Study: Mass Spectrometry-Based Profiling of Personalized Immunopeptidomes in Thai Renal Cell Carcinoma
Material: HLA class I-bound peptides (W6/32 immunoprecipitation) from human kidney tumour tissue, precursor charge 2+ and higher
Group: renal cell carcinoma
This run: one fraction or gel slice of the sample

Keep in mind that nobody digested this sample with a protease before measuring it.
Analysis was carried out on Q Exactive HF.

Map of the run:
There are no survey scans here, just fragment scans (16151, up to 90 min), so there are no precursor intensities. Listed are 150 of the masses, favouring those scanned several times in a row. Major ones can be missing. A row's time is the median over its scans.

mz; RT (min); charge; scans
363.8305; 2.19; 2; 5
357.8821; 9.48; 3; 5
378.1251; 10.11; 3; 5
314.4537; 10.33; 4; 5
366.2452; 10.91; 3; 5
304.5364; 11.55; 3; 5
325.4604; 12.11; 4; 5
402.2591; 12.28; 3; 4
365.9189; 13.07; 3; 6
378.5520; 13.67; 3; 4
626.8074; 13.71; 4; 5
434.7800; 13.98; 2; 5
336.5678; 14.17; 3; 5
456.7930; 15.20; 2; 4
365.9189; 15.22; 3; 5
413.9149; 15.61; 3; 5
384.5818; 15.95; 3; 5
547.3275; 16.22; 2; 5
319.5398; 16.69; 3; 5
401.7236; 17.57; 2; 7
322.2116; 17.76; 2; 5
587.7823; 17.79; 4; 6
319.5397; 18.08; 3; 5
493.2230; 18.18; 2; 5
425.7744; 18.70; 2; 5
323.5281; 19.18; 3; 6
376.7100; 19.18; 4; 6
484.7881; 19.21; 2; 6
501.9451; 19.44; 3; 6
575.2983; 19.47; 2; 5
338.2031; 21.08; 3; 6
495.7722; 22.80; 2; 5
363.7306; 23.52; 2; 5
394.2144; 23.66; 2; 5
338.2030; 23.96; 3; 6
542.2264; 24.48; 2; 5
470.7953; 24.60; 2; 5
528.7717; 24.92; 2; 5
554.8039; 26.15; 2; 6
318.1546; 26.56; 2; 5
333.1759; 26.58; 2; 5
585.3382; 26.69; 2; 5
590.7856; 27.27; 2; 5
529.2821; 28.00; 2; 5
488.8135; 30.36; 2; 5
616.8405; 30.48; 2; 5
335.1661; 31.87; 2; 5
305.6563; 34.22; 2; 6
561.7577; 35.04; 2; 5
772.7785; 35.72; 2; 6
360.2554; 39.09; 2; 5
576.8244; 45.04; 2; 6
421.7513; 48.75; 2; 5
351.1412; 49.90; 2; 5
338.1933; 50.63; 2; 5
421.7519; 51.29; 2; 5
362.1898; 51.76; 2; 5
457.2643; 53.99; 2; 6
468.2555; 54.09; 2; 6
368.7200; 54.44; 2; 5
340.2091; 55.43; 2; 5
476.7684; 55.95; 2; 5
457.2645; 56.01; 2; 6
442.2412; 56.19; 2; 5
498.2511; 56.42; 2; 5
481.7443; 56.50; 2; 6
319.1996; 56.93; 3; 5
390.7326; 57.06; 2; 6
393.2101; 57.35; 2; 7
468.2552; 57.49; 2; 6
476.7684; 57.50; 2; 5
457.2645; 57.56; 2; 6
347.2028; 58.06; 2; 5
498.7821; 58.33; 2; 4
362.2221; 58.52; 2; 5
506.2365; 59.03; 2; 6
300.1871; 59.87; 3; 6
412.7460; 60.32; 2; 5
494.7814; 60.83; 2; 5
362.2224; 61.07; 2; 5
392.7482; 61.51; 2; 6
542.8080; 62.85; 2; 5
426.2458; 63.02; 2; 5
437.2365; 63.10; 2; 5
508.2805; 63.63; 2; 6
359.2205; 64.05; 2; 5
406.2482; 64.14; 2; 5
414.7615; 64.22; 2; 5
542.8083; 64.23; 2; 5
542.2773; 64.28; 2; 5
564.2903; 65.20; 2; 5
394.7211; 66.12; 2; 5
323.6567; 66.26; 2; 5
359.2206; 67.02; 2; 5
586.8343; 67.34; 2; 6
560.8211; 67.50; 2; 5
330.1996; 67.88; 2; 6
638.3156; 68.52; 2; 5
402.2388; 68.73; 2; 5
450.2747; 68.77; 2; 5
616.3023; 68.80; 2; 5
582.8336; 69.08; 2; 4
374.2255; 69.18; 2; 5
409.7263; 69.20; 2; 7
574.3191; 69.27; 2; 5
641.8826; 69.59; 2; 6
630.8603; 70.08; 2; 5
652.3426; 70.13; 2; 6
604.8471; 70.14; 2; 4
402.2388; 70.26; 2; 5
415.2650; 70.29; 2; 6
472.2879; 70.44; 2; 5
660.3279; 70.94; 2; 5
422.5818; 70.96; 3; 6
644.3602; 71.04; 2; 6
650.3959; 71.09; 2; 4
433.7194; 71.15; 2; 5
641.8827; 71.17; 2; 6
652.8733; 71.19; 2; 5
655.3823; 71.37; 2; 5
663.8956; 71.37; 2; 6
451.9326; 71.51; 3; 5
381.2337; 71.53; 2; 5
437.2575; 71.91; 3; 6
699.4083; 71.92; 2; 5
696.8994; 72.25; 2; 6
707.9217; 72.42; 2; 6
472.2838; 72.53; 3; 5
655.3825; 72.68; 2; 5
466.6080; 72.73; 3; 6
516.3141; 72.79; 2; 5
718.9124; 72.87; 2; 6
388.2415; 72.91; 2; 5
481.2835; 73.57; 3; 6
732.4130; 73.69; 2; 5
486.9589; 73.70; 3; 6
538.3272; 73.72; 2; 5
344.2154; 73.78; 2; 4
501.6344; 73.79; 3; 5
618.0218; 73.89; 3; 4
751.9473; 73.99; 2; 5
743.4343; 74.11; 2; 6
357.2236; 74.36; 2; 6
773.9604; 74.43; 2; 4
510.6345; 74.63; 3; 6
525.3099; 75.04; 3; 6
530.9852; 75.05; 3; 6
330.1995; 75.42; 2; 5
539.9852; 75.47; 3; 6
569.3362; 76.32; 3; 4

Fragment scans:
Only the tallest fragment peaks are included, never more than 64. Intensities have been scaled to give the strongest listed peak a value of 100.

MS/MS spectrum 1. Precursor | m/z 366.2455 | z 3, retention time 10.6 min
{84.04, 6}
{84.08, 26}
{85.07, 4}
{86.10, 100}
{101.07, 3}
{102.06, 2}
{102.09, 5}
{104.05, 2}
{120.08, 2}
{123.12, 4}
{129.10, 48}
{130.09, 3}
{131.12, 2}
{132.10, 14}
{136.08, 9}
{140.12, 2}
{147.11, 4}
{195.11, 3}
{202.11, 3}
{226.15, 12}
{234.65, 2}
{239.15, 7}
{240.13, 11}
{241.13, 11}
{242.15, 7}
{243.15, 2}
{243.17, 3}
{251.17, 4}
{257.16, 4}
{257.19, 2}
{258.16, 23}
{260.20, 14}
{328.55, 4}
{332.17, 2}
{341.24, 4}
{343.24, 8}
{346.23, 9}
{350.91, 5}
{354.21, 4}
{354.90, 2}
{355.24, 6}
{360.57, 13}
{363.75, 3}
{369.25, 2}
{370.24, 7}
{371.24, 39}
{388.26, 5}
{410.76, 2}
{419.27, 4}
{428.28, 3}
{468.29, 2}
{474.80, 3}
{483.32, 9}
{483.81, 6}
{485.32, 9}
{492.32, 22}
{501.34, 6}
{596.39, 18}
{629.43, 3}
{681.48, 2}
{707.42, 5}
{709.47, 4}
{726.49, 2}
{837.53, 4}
Annotated peaks: 132.10 y1, 260.20 y2, 388.26 y3, 501.34 y4, 251.17 y4²⁺, 629.43 y5, 726.49 y6, 363.75 y6²⁺, 258.16 b2, 371.24 b3, 468.29 b4, 234.65 b4²⁺, 596.39 b5, 709.47 b6, 355.24 b6²⁺, 837.53 b7, 419.27 b7²⁺, 483.32 b8²⁺, 243.17 y2-NH3, 370.24 y3-H2O, 241.13 b2-NH3, 354.21 b3-NH3, 346.23 b6-H2O²⁺, 410.76 b7-NH3²⁺, 474.80 b8-NH3²⁺, 343.24 a3, 360.57 precursor-NH3³⁺, 226.15 internal-PK, 242.15 internal-IQ, 257.16 internal-QK, 84.04 Imm-Q-NH3, 84.08 Imm-K-NH3, 86.10 Imm-L/I, 101.07 Imm-Q
Potential peptides:
- TRIPKIQKL, probability 0.99
Source protein: Heat shock-related 70 kDa protein 2 (HSPA2, P54652) (or a close relative)

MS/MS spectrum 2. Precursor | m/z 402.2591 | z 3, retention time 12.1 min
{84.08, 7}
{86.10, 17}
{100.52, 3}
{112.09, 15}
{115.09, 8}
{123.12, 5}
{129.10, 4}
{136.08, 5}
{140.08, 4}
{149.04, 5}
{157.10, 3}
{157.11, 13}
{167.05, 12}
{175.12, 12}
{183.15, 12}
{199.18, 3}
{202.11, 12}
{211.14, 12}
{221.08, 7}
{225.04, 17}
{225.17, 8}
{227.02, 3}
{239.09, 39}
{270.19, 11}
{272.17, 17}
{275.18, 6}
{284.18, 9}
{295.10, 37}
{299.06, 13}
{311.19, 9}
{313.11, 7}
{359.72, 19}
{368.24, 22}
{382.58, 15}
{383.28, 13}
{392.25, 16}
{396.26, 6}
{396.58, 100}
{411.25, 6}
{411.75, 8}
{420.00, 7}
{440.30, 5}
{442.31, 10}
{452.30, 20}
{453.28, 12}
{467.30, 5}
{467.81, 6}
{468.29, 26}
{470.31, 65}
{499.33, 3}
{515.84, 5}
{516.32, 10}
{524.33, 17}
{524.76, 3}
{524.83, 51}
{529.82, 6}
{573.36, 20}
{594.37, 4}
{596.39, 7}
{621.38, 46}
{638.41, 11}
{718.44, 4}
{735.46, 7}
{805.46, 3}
Annotated peaks: 175.12 y1, 272.17 y2, 638.41 y5, 735.46 y6, 368.24 y6²⁺, 411.75 y7²⁺, 468.29 y8²⁺, 524.83 y9²⁺, 270.19 b2, 383.28 b3, 470.31 b4, 284.18 b5²⁺, 467.30 b8²⁺, 515.84 b9²⁺, 157.11 y1-H2O, 411.25 y3-NH3, 524.33 y4-NH3, 621.38 y5-NH3, 311.19 y5-NH3²⁺, 718.44 y6-NH3, 359.72 y6-NH3²⁺, 805.46 y7-NH3, 516.32 y9-NH3²⁺, 452.30 b4-H2O, 453.28 b4-NH3, 275.18 b5-H2O²⁺, 442.31 a4, 396.26 precursor-H2O³⁺, 396.58 precursor-NH3³⁺, 183.15 internal-PL-CO, 211.14 internal-PL, 86.10 Imm-L/I, 112.09 Imm-R-NH3, 467.81 b8²⁺ iso1
Potential peptides:
- RLLSPPLRPR, probability 0.99
Source protein: Attractin (ATRN, O75882)

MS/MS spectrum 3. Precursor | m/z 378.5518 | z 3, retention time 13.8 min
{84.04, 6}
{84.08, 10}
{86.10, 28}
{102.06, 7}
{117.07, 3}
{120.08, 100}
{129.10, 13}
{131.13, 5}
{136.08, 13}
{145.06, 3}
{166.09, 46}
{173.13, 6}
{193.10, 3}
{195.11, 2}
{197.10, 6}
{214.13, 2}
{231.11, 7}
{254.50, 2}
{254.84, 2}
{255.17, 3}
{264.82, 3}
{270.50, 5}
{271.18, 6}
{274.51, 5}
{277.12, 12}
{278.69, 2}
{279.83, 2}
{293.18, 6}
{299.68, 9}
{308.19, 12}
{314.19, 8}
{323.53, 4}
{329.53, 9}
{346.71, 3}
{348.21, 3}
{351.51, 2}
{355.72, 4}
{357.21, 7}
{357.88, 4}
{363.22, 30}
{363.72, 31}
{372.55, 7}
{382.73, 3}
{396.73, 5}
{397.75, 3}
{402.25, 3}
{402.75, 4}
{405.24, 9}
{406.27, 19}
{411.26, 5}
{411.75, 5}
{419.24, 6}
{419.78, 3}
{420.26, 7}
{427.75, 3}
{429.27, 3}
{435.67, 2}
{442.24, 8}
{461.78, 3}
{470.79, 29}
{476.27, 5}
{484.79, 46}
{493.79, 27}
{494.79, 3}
Annotated peaks: 166.09 y1, 346.71 y5²⁺, 214.13 b2, 442.24 b4, 299.68 b5²⁺, 363.72 b6²⁺, 420.26 b7²⁺, 484.79 b8²⁺, 277.12 y2-H2O, 197.10 b2-NH3, 411.26 b7-H2O²⁺, 411.75 b7-NH3²⁺, 476.27 b8-NH3²⁺, 372.55 precursor-H2O³⁺, 84.04 Imm-E-H2O, 84.08 Imm-K-NH3, 86.10 Imm-L/I, 102.06 Imm-E, 120.08 Imm-F
Potential peptides:
- GRLDRKIEF, probability 0.50
- GRIDRKIEF, probability 0.50
Source protein: 26S proteasome regulatory subunit 7 (PSMC2, P35998) (or a close relative)

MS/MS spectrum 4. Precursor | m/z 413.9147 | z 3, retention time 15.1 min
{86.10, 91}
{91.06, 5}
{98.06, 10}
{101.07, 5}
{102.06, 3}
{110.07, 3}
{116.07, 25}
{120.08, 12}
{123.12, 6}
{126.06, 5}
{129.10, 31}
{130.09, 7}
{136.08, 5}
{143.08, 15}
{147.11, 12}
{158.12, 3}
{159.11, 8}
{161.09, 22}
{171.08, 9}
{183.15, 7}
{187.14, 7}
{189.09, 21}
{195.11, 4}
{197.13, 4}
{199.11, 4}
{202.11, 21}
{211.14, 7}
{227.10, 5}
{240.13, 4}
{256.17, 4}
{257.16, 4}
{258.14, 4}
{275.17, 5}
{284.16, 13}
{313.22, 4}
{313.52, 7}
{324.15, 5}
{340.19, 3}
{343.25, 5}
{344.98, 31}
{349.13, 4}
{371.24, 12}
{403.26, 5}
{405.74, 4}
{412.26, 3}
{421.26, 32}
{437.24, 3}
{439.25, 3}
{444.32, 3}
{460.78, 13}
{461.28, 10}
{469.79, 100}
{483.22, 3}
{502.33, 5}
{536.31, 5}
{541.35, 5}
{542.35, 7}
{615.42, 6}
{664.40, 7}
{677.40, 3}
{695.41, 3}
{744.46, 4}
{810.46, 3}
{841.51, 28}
Annotated peaks: 147.11 y1, 275.17 y2, 403.26 y3, 502.33 y4, 615.42 y5, 744.46 y6, 841.51 y7, 421.26 y7²⁺, 469.79 y8²⁺, 313.52 y8³⁺, 189.09 b2, 129.10 y1-H2O, 130.09 y1-NH3, 257.16 y2-H2O, 258.14 y2-NH3, 412.26 y7-H2O²⁺, 460.78 y8-H2O²⁺, 461.28 y8-NH3²⁺, 171.08 b2-H2O, 284.16 b3-H2O, 161.09 a2, 183.15 internal-IP-CO, 195.11 internal-PP, 199.11 internal-PE-CO, 211.14 internal-IP, 227.10 internal-PE, 324.15 internal-PPE, 340.19 internal-PEL, 437.24 internal-IPPE, 439.25 internal-PELV, 536.31 internal-PPELV, 664.40 internal-PPELVK, 695.41 internal-PELVKQ, 86.10 Imm-L/I, 101.07 Imm-Q, 102.06 Imm-E
Potential peptides:
- STIPPELVKQK, probability 0.99
Source protein: Serine/threonine-protein kinase RIO2 (RIOK2, Q9BVS4)

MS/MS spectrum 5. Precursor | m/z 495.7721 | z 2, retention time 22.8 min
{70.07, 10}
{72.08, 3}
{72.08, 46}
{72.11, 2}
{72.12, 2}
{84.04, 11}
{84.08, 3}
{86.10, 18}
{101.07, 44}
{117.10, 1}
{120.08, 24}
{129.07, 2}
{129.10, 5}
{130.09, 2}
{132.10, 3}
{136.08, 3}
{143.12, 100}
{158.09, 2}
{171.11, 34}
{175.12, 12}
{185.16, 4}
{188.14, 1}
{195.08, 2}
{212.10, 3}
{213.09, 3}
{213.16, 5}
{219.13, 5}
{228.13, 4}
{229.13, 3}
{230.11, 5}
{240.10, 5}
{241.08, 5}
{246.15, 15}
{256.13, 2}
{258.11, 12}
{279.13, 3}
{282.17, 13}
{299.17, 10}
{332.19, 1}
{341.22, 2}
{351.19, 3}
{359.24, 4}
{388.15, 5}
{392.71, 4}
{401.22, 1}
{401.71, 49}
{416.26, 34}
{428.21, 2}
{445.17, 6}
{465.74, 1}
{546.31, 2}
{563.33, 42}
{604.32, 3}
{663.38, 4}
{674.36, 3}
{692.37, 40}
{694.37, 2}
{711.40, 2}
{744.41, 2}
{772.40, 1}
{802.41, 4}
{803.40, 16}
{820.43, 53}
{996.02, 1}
Annotated peaks: 175.12 y1, 246.15 y2, 359.24 y3, 416.26 y4, 563.33 y5, 282.17 y5²⁺, 692.37 y6, 820.43 y7, 171.11 b2, 299.17 b3, 428.21 b4, 158.09 y1-NH3, 229.13 y2-NH3, 546.31 y5-NH3, 674.36 y6-H2O, 802.41 y7-H2O, 803.40 y7-NH3, 401.71 y7-H2O²⁺, 143.12 a2, 228.13 internal-VQ, 230.11 internal-QE-CO, 240.10 internal-QE-H2O, 258.11 internal-QE, 72.08 Imm-V, 84.04 Imm-E-H2O, 86.10 Imm-L/I, 101.07 Imm-Q, 120.08 Imm-F
Potential peptides:
- AVQEFGLAR, probability 0.99
Source protein: PRELI domain-containing protein 1, mitochondrial (PRELID1, Q9Y255)

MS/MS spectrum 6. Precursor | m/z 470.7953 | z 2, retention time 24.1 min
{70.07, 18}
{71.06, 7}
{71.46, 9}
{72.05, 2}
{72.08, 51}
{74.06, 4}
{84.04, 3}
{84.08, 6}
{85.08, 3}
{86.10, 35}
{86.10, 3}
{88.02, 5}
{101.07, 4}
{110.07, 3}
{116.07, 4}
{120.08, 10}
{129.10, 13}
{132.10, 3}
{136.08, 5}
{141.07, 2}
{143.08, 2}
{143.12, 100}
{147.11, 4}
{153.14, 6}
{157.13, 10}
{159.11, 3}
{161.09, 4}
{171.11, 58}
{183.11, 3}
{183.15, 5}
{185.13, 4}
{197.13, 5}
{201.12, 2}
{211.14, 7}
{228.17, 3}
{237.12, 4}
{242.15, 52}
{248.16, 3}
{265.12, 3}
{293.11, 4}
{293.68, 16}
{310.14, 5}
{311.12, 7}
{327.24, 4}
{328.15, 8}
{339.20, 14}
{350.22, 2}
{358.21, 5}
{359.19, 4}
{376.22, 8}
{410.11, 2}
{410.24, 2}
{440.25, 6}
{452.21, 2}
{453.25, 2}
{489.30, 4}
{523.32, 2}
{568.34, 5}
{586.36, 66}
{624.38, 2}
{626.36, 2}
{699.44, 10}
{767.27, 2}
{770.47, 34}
Annotated peaks: 147.11 y1, 248.16 y2, 376.22 y3, 489.30 y4, 586.36 y5, 293.68 y5²⁺, 699.44 y6, 350.22 y6²⁺, 770.47 y7, 171.11 b2, 242.15 b3, 129.10 y1-H2O, 358.21 y3-H2O, 359.19 y3-NH3, 568.34 y5-H2O, 143.12 a2, 157.13 internal-AL-CO, 183.15 internal-LP-CO, 185.13 internal-AL, 211.14 internal-LP, 339.20 internal-PLQ, 440.25 internal-PLQT, 70.07 Imm-P, 72.08 Imm-V, 74.06 Imm-T, 84.04 Imm-Q-NH3, 84.08 Imm-K-NH3, 86.10 Imm-L/I, 101.07 Imm-Q
Potential peptides:
- AVALPLQTK, probability 0.99
Source protein: Pleiotropic regulator 1 (PLRG1, O43660)

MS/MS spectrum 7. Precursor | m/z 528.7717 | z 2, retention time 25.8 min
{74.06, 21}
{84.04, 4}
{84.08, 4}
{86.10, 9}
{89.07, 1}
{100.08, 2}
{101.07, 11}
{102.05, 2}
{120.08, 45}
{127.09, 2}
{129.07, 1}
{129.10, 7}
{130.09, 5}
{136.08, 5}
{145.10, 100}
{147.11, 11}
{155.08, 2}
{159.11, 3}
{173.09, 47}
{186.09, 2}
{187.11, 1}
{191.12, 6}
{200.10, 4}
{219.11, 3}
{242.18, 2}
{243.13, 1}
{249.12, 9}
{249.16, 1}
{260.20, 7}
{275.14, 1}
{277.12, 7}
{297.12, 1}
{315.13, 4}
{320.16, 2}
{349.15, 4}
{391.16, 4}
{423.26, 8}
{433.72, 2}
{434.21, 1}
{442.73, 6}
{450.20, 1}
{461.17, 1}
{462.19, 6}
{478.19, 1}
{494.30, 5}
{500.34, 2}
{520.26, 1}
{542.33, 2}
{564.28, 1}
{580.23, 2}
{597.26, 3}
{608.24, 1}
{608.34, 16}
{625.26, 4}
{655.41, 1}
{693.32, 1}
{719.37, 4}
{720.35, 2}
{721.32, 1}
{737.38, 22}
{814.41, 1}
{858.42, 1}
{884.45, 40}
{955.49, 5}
Annotated peaks: 147.11 y1, 260.20 y2, 423.26 y3, 494.30 y4, 608.34 y5, 737.38 y6, 884.45 y7, 442.73 y7²⁺, 955.49 y8, 173.09 b2, 320.16 b3, 129.10 y1-H2O, 130.09 y1-NH3, 242.18 y2-H2O, 719.37 y6-H2O, 720.35 y6-NH3, 433.72 y7-H2O²⁺, 155.08 b2-H2O, 74.06 a1, 145.10 a2, 520.26 precursor-NH3²⁺, 186.09 internal-NA, 191.12 internal-AF-CO, 219.11 internal-AF, 249.12 internal-FE-CO, 277.12 internal-FE, 297.12 internal-ENA-H2O, 315.13 internal-ENA, 349.15 internal-NAY, 391.16 internal-FEN, 478.19 internal-ENAY, 84.04 Imm-E-H2O, 84.08 Imm-K-NH3, 86.10 Imm-L/I, 102.05 Imm-E, 120.08 Imm-F, 136.08 Imm-Y
Potential peptides:
- TAFENAYLK, probability 0.99
Source protein: Serine-protein kinase ATM (ATM, Q13315)

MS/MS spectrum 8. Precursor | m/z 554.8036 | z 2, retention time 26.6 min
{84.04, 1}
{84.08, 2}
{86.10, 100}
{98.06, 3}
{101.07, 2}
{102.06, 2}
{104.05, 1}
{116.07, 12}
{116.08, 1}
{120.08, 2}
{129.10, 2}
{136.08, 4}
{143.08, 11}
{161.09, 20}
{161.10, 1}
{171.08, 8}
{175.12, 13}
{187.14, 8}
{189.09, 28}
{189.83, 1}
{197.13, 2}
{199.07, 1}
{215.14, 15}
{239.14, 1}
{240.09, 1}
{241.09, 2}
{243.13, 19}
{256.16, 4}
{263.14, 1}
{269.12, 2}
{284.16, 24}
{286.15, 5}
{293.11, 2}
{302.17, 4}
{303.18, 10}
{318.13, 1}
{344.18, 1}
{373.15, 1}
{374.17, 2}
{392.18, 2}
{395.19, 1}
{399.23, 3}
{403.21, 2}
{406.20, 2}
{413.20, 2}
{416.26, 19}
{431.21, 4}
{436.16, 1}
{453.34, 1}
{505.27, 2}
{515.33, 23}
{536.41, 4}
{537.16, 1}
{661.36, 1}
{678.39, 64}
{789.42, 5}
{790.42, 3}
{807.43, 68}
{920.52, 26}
Annotated peaks: 175.12 y1, 303.18 y2, 416.26 y3, 515.33 y4, 678.39 y5, 807.43 y6, 920.52 y7, 189.09 b2, 302.17 b3, 431.21 b4, 286.15 y2-NH3, 399.23 y3-NH3, 661.36 y5-NH3, 789.42 y6-H2O, 171.08 b2-H2O, 284.16 b3-H2O, 413.20 b4-H2O, 161.09 a2, 403.21 a4, 187.14 internal-TI-CO, 197.13 internal-TI-H2O, 215.14 internal-TI, 243.13 internal-IE, 263.14 internal-YV, 293.11 internal-EY, 344.18 internal-TIE, 374.17 internal-EYV-H2O, 392.18 internal-EYV, 406.20 internal-IEY, 84.04 Imm-E-H2O, 86.10 Imm-L/I, 101.07 Imm-Q, 102.06 Imm-E, 136.08 Imm-Y
Potential peptides:
- STIEYVIQR, probability 0.99
Source protein: Protein transport protein Sec23B (SEC23B, Q15437)

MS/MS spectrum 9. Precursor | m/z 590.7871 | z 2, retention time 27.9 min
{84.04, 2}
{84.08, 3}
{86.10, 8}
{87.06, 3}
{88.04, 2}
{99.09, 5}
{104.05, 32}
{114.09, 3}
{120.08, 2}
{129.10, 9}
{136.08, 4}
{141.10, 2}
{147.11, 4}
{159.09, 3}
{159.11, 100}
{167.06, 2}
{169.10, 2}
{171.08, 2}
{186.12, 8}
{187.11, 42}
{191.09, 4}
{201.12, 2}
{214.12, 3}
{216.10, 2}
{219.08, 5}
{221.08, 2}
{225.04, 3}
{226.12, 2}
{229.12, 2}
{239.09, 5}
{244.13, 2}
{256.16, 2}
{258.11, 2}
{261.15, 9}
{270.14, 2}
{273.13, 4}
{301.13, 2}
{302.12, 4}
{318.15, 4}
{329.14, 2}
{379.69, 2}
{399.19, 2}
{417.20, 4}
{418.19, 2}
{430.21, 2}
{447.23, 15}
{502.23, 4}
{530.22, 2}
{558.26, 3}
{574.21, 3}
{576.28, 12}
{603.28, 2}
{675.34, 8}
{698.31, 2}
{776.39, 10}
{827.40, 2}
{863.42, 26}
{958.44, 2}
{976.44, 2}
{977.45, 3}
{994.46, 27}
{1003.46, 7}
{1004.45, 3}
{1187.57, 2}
Annotated peaks: 147.11 y1, 261.15 y2, 447.23 y3, 576.28 y4, 675.34 y5, 776.39 y6, 863.42 y7, 994.46 y8, 187.11 b2, 318.15 b3, 129.10 y1-H2O, 244.13 y2-NH3, 430.21 y3-NH3, 558.26 y4-H2O, 379.69 y6-H2O²⁺, 169.10 b2-H2O, 159.11 a2, 191.09 internal-MS-CO, 201.12 internal-TV, 219.08 internal-MS, 229.12 internal-VE, 301.13 internal-WN, 417.20 internal-STVE, 84.04 Imm-E-H2O, 84.08 Imm-K-NH3, 87.06 Imm-N, 104.05 Imm-M, 159.09 Imm-W
Potential peptides:
- SVMSTVEWNK, probability 0.99
Source protein: eIF5-mimic protein 2 (BZW1, Q7L1Q6)

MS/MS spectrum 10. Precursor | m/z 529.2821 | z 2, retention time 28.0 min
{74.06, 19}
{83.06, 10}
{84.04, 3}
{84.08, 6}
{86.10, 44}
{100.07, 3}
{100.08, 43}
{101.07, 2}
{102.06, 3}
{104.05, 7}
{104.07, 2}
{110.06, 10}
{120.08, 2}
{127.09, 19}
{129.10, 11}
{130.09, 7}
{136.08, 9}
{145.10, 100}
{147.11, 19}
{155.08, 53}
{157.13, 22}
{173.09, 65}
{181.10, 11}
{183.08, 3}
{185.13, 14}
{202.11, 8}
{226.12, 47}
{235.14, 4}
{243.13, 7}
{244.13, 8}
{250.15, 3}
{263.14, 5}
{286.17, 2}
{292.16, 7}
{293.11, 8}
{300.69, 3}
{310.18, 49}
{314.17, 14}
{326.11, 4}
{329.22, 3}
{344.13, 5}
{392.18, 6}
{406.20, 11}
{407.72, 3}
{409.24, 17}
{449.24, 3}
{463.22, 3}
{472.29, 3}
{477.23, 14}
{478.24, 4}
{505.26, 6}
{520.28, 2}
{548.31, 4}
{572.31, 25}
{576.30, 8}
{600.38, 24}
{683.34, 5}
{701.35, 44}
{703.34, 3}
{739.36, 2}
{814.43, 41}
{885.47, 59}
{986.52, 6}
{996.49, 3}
Annotated peaks: 147.11 y1, 310.18 y2, 409.24 y3, 572.31 y4, 701.35 y5, 814.43 y6, 407.72 y6²⁺, 885.47 y7, 986.52 y8, 173.09 b2, 244.13 b3, 129.10 y1-H2O, 130.09 y1-NH3, 292.16 y2-H2O, 683.34 y5-H2O, 155.08 b2-H2O, 226.12 b3-H2O, 145.10 a2, 520.28 precursor-H2O²⁺, 157.13 internal-AL-CO, 185.13 internal-AL, 235.14 internal-YV-CO, 243.13 internal-LE, 263.14 internal-YV, 286.17 internal-TAL, 293.11 internal-EY, 314.17 internal-ALE, 392.18 internal-EYV, 406.20 internal-LEY, 477.23 internal-ALEY, 505.26 internal-LEYV, 74.06 Imm-T, 84.04 Imm-E-H2O, 84.08 Imm-K-NH3, 86.10 Imm-L/I, 102.06 Imm-E, 136.08 Imm-Y
Potential peptides:
- ATALEYVYK, probability 0.99
Source protein: Biogenesis of lysosome-related organelles complex 1 subunit 1 (BLOC1S1, P78537)

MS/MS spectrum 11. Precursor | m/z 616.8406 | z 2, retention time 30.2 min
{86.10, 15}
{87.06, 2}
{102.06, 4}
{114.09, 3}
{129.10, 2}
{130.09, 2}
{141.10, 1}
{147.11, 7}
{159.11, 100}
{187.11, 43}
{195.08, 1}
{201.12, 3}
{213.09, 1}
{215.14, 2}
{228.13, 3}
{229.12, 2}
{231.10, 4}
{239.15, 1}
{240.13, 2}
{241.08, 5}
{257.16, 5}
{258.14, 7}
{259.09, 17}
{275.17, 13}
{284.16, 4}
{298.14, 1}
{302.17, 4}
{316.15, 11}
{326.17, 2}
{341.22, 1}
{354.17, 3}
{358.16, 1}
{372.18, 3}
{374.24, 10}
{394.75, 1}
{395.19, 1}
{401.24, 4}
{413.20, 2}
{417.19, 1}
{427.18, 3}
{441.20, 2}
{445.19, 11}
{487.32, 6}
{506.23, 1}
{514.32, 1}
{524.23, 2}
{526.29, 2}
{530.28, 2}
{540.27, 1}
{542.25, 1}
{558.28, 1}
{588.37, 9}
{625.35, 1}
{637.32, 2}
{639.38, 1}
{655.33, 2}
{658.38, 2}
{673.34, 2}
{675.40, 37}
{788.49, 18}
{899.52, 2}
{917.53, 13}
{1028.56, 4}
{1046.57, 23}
Annotated peaks: 147.11 y1, 275.17 y2, 374.24 y3, 487.32 y4, 588.37 y5, 675.40 y6, 788.49 y7, 394.75 y7²⁺, 917.53 y8, 1046.57 y9, 187.11 b2, 316.15 b3, 445.19 b4, 558.28 b5, 129.10 y1-H2O, 130.09 y1-NH3, 257.16 y2-H2O, 258.14 y2-NH3, 658.38 y6-NH3, 899.52 y8-H2O, 1028.56 y9-H2O, 298.14 b3-H2O, 427.18 b4-H2O, 540.27 b5-H2O, 159.11 a2, 417.19 a4, 530.28 a5, 201.12 internal-IS, 215.14 internal-TL, 228.13 internal-VQ, 229.12 internal-VE, 231.10 internal-EE-CO, 241.08 internal-EE-H2O, 259.09 internal-EE, 284.16 internal-IST-H2O, 302.17 internal-IST, 341.22 internal-LVQ, 354.17 internal-EEI-H2O, 358.16 internal-VEE, 372.18 internal-EEI, 401.24 internal-STLV, 86.10 Imm-L/I, 102.06 Imm-E
Potential peptides:
- SVEEISTLVQK, probability 0.99
Source protein: Large ribosomal subunit protein mL43 (MRPL43, Q8N983)

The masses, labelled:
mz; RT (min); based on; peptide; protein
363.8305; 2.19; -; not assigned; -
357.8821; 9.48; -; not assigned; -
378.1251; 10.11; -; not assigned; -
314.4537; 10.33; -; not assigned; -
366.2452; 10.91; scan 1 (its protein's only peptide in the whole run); TRIPKIQKL; HSPA2 (or a close relative) (rests on one peptide)
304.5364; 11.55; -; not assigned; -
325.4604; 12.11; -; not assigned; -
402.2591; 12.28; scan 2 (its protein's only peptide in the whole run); RLLSPPLRPR; ATRN (rests on one peptide)
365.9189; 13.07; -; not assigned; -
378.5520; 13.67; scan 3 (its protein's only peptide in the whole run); GRLDRKIEF (I or L uncertain); PSMC2 (or a close relative) (rests on one peptide)
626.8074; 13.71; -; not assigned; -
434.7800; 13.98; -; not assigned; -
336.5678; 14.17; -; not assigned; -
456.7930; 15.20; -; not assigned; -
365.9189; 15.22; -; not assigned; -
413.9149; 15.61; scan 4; STIPPELVKQK; RIOK2
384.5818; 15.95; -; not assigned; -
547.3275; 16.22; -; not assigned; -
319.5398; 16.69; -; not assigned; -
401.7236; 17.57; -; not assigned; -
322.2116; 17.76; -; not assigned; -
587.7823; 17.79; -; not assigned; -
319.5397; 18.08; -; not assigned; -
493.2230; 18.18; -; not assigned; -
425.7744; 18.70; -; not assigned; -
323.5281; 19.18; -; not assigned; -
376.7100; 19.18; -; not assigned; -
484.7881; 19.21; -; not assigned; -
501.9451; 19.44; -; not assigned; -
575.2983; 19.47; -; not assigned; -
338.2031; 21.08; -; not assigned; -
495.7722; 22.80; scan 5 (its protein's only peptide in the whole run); AVQEFGLAR; PRELID1 (rests on one peptide)
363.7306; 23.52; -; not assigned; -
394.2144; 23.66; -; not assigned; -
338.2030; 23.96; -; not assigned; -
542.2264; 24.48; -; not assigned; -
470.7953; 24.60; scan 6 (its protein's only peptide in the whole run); AVALPLQTK; PLRG1 (rests on one peptide)
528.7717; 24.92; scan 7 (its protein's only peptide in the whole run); TAFENAYLK; ATM (rests on one peptide)
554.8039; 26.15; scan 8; STIEYVIQR; SEC23B
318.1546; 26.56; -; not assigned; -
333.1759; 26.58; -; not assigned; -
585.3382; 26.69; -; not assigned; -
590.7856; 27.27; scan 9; SVMSTVEWNK; BZW1
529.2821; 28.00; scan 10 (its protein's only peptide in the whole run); ATALEYVYK; BLOC1S1 (rests on one peptide)
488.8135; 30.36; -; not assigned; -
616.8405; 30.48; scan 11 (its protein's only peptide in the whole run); SVEEISTLVQK; MRPL43 (rests on one peptide)
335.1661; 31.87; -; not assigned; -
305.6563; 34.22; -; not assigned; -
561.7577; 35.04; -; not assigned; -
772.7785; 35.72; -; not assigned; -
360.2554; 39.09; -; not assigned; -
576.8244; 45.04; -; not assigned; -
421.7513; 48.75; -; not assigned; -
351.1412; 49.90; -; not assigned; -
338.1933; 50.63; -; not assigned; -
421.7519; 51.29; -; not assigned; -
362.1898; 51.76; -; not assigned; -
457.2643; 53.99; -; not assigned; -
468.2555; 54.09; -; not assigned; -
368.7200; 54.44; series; probably an ethoxylated polymer, in a series with steps of C2H4O; -
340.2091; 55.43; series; probably an ethoxylated polymer, in a series with steps of C2H4O; -
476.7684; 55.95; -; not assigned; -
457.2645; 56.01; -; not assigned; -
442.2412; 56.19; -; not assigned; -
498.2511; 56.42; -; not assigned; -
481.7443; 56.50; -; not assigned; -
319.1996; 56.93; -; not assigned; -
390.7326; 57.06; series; probably an ethoxylated polymer, in a series with steps of C2H4O; -
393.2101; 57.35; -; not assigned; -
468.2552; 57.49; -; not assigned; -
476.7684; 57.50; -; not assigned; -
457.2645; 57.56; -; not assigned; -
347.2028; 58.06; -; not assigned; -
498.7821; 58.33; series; probably an ethoxylated polymer, in a series with steps of C2H4O; -
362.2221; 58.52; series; probably an ethoxylated polymer, in a series with steps of C2H4O; -
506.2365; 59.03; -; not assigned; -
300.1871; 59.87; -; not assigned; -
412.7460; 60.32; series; probably an ethoxylated polymer, in a series with steps of C2H4O; -
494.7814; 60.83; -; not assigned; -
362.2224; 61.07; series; probably an ethoxylated polymer, in a series with steps of C2H4O; -
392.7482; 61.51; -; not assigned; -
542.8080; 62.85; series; probably an ethoxylated polymer, in a series with steps of C2H4O; -
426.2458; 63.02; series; probably an ethoxylated polymer, in a series with steps of C2H4O; -
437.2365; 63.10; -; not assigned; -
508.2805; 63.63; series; probably an ethoxylated polymer, in a series with steps of C2H4O; -
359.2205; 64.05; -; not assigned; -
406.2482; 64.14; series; probably an ethoxylated polymer, in a series with steps of C2H4O; -
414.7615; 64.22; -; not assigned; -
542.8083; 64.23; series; probably an ethoxylated polymer, in a series with steps of C2H4O; -
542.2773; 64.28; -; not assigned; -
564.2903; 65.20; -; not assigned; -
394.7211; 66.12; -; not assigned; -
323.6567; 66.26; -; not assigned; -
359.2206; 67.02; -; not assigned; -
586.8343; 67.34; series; probably an ethoxylated polymer, in a series with steps of C2H4O; -
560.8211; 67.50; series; probably an ethoxylated polymer, in a series with steps of C2H4O; -
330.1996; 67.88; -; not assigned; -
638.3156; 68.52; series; probably an ethoxylated polymer, in a series with steps of C2H4O; -
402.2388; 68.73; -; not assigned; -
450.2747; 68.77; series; probably an ethoxylated polymer, in a series with steps of C2H4O; -
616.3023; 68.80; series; probably an ethoxylated polymer, in a series with steps of C2H4O; -
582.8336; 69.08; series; probably an ethoxylated polymer, in a series with steps of C2H4O; -
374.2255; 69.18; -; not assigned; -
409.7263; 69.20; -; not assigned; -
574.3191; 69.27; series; probably an ethoxylated polymer, in a series with steps of C2H4O; -
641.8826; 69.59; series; probably an ethoxylated polymer, in a series with steps of C2H4O; -
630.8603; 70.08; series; probably an ethoxylated polymer, in a series with steps of C2H4O; -
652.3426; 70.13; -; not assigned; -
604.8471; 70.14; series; probably an ethoxylated polymer, in a series with steps of C2H4O; -
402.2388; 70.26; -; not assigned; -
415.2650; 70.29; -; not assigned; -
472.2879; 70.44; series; probably an ethoxylated polymer, in a series with steps of C2H4O; -
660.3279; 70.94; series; probably an ethoxylated polymer, in a series with steps of C2H4O; -
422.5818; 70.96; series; probably an ethoxylated polymer, in a series with steps of C2H4O; -
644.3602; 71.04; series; probably an ethoxylated polymer, in a series with steps of C2H4O; -
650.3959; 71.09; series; probably an ethoxylated polymer, in a series with steps of C2H4O; -
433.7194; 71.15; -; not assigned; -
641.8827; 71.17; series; probably an ethoxylated polymer, in a series with steps of C2H4O; -
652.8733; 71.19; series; probably an ethoxylated polymer, in a series with steps of C2H4O; -
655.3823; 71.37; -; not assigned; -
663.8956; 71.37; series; probably an ethoxylated polymer, in a series with steps of C2H4O; -
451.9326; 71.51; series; probably an ethoxylated polymer, in a series with steps of C2H4O; -
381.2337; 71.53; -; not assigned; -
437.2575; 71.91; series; probably an ethoxylated polymer, in a series with steps of C2H4O; -
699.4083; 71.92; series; probably an ethoxylated polymer, in a series with steps of C2H4O; -
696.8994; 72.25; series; probably an ethoxylated polymer, in a series with steps of C2H4O; -
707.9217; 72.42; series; probably an ethoxylated polymer, in a series with steps of C2H4O; -
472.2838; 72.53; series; probably an ethoxylated polymer, in a series with steps of C2H4O; -
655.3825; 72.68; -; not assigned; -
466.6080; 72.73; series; probably an ethoxylated polymer, in a series with steps of C2H4O; -
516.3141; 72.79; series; probably an ethoxylated polymer, in a series with steps of C2H4O; -
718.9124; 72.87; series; probably an ethoxylated polymer, in a series with steps of C2H4O; -
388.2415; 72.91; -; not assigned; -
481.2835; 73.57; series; probably an ethoxylated polymer, in a series with steps of C2H4O; -
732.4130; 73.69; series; probably an ethoxylated polymer, in a series with steps of C2H4O; -
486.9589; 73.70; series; probably an ethoxylated polymer, in a series with steps of C2H4O; -
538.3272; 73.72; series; probably an ethoxylated polymer, in a series with steps of C2H4O; -
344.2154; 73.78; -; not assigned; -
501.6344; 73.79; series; probably an ethoxylated polymer, in a series with steps of C2H4O; -
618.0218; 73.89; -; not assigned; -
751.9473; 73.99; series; probably an ethoxylated polymer, in a series with steps of C2H4O; -
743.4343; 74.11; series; probably an ethoxylated polymer, in a series with steps of C2H4O; -
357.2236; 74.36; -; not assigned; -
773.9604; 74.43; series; probably an ethoxylated polymer, in a series with steps of C2H4O; -
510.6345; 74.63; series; probably an ethoxylated polymer, in a series with steps of C2H4O; -
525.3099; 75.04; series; probably an ethoxylated polymer, in a series with steps of C2H4O; -
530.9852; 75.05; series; probably an ethoxylated polymer, in a series with steps of C2H4O; -
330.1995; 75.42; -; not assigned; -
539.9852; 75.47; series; probably an ethoxylated polymer, in a series with steps of C2H4O; -
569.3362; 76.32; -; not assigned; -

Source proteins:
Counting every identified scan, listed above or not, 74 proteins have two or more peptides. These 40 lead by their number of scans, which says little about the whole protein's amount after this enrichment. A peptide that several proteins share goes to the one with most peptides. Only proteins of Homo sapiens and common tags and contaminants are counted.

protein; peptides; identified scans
Mitochondrial import inner membrane translocase subunit Tim23B (TIMM23B, Q5SRD1) (or a close relative); 2; 25
Perilipin-2 (PLIN2, Q99541); 2; 18
Protein transport protein Sec23B (SEC23B, Q15437); 2; 10
Pyrin and HIN domain-containing protein 1 (PYHIN1, Q6K0P9) (or a close relative); 2; 9
L-lactate dehydrogenase A chain (LDHA, P00338); 2; 9
Serine/threonine-protein kinase RIO2 (RIOK2, Q9BVS4); 2; 7
Talin-1 (TLN1, Q9Y490); 3; 6
Small ribosomal subunit protein uS14 (RPS29, P62273); 2; 6
Prohibitin 1 (PHB1, P35232); 2; 6
Plectin (PLEC, Q15149); 3; 5
Beta-2-microglobulin (B2M, P61769); 3; 5
Fibrinogen gamma chain (FGG, P02679); 3; 5
Protein numb homolog (NUMB, P49757); 3; 5
Carboxypeptidase E (CPE, P16870); 2; 5
eIF5-mimic protein 2 (BZW1, Q7L1Q6); 2; 5
Dehydrodolichyl diphosphate synthase complex subunit NUS1 (NUS1, Q96E22); 2; 5
Leucine--tRNA ligase, cytoplasmic (LARS1, Q9P2J5); 2; 5
Derlin-1 (DERL1, Q9BUN8); 2; 5
DNA polymerase kappa (POLK, Q9UBT6); 2; 5
Fructose-bisphosphate aldolase A (ALDOA, P04075); 3; 4
Apoptosis inhibitor 5 (API5, Q9BZZ5); 2; 4
Heat shock protein HSP 90-alpha (HSP90AA1, P07900); 2; 4
Histone H2B type 1-D (H2BC5, P58876) (or a close relative); 2; 4
Vesicular integral-membrane protein VIP36 (LMAN2, Q12907); 2; 4
Probable ATP-dependent RNA helicase DDX6 (DDX6, P26196); 2; 4
ER membrane protein complex subunit 1 (EMC1, Q8N766); 2; 4
Cathepsin D (CTSD, P07339); 2; 4
5'-AMP-activated protein kinase subunit gamma-1 (PRKAG1, P54619); 2; 4
DISP complex protein LRCH3 (LRCH3, Q96II8); 2; 4
Short-chain dehydrogenase/reductase 3 (DHRS3, O75911); 2; 4
Elongation factor 1-alpha 1 (EEF1A1, P68104) (or a close relative); 3; 3
Vimentin (VIM, P08670); 3; 3
SLIT-ROBO Rho GTPase-activating protein 2 (SRGAP2, O75044); 3; 3
Cell division control protein 6 homolog (CDC6, Q99741); 2; 3
Poly(rC)-binding protein 1 (PCBP1, Q15365); 2; 3
E3 ubiquitin-protein ligase RNF213 (RNF213, Q63HN8); 2; 3
DNA topoisomerase 2-binding protein 1 (TOPBP1, Q92547); 2; 3
Trafficking protein particle complex subunit 5 (TRAPPC5, Q8IUR0); 2; 3
Cytoplasmic dynein 1 heavy chain 1 (DYNC1H1, Q14204); 2; 3
Histone H1.4 (H1-4, P10412) (or a close relative); 2; 3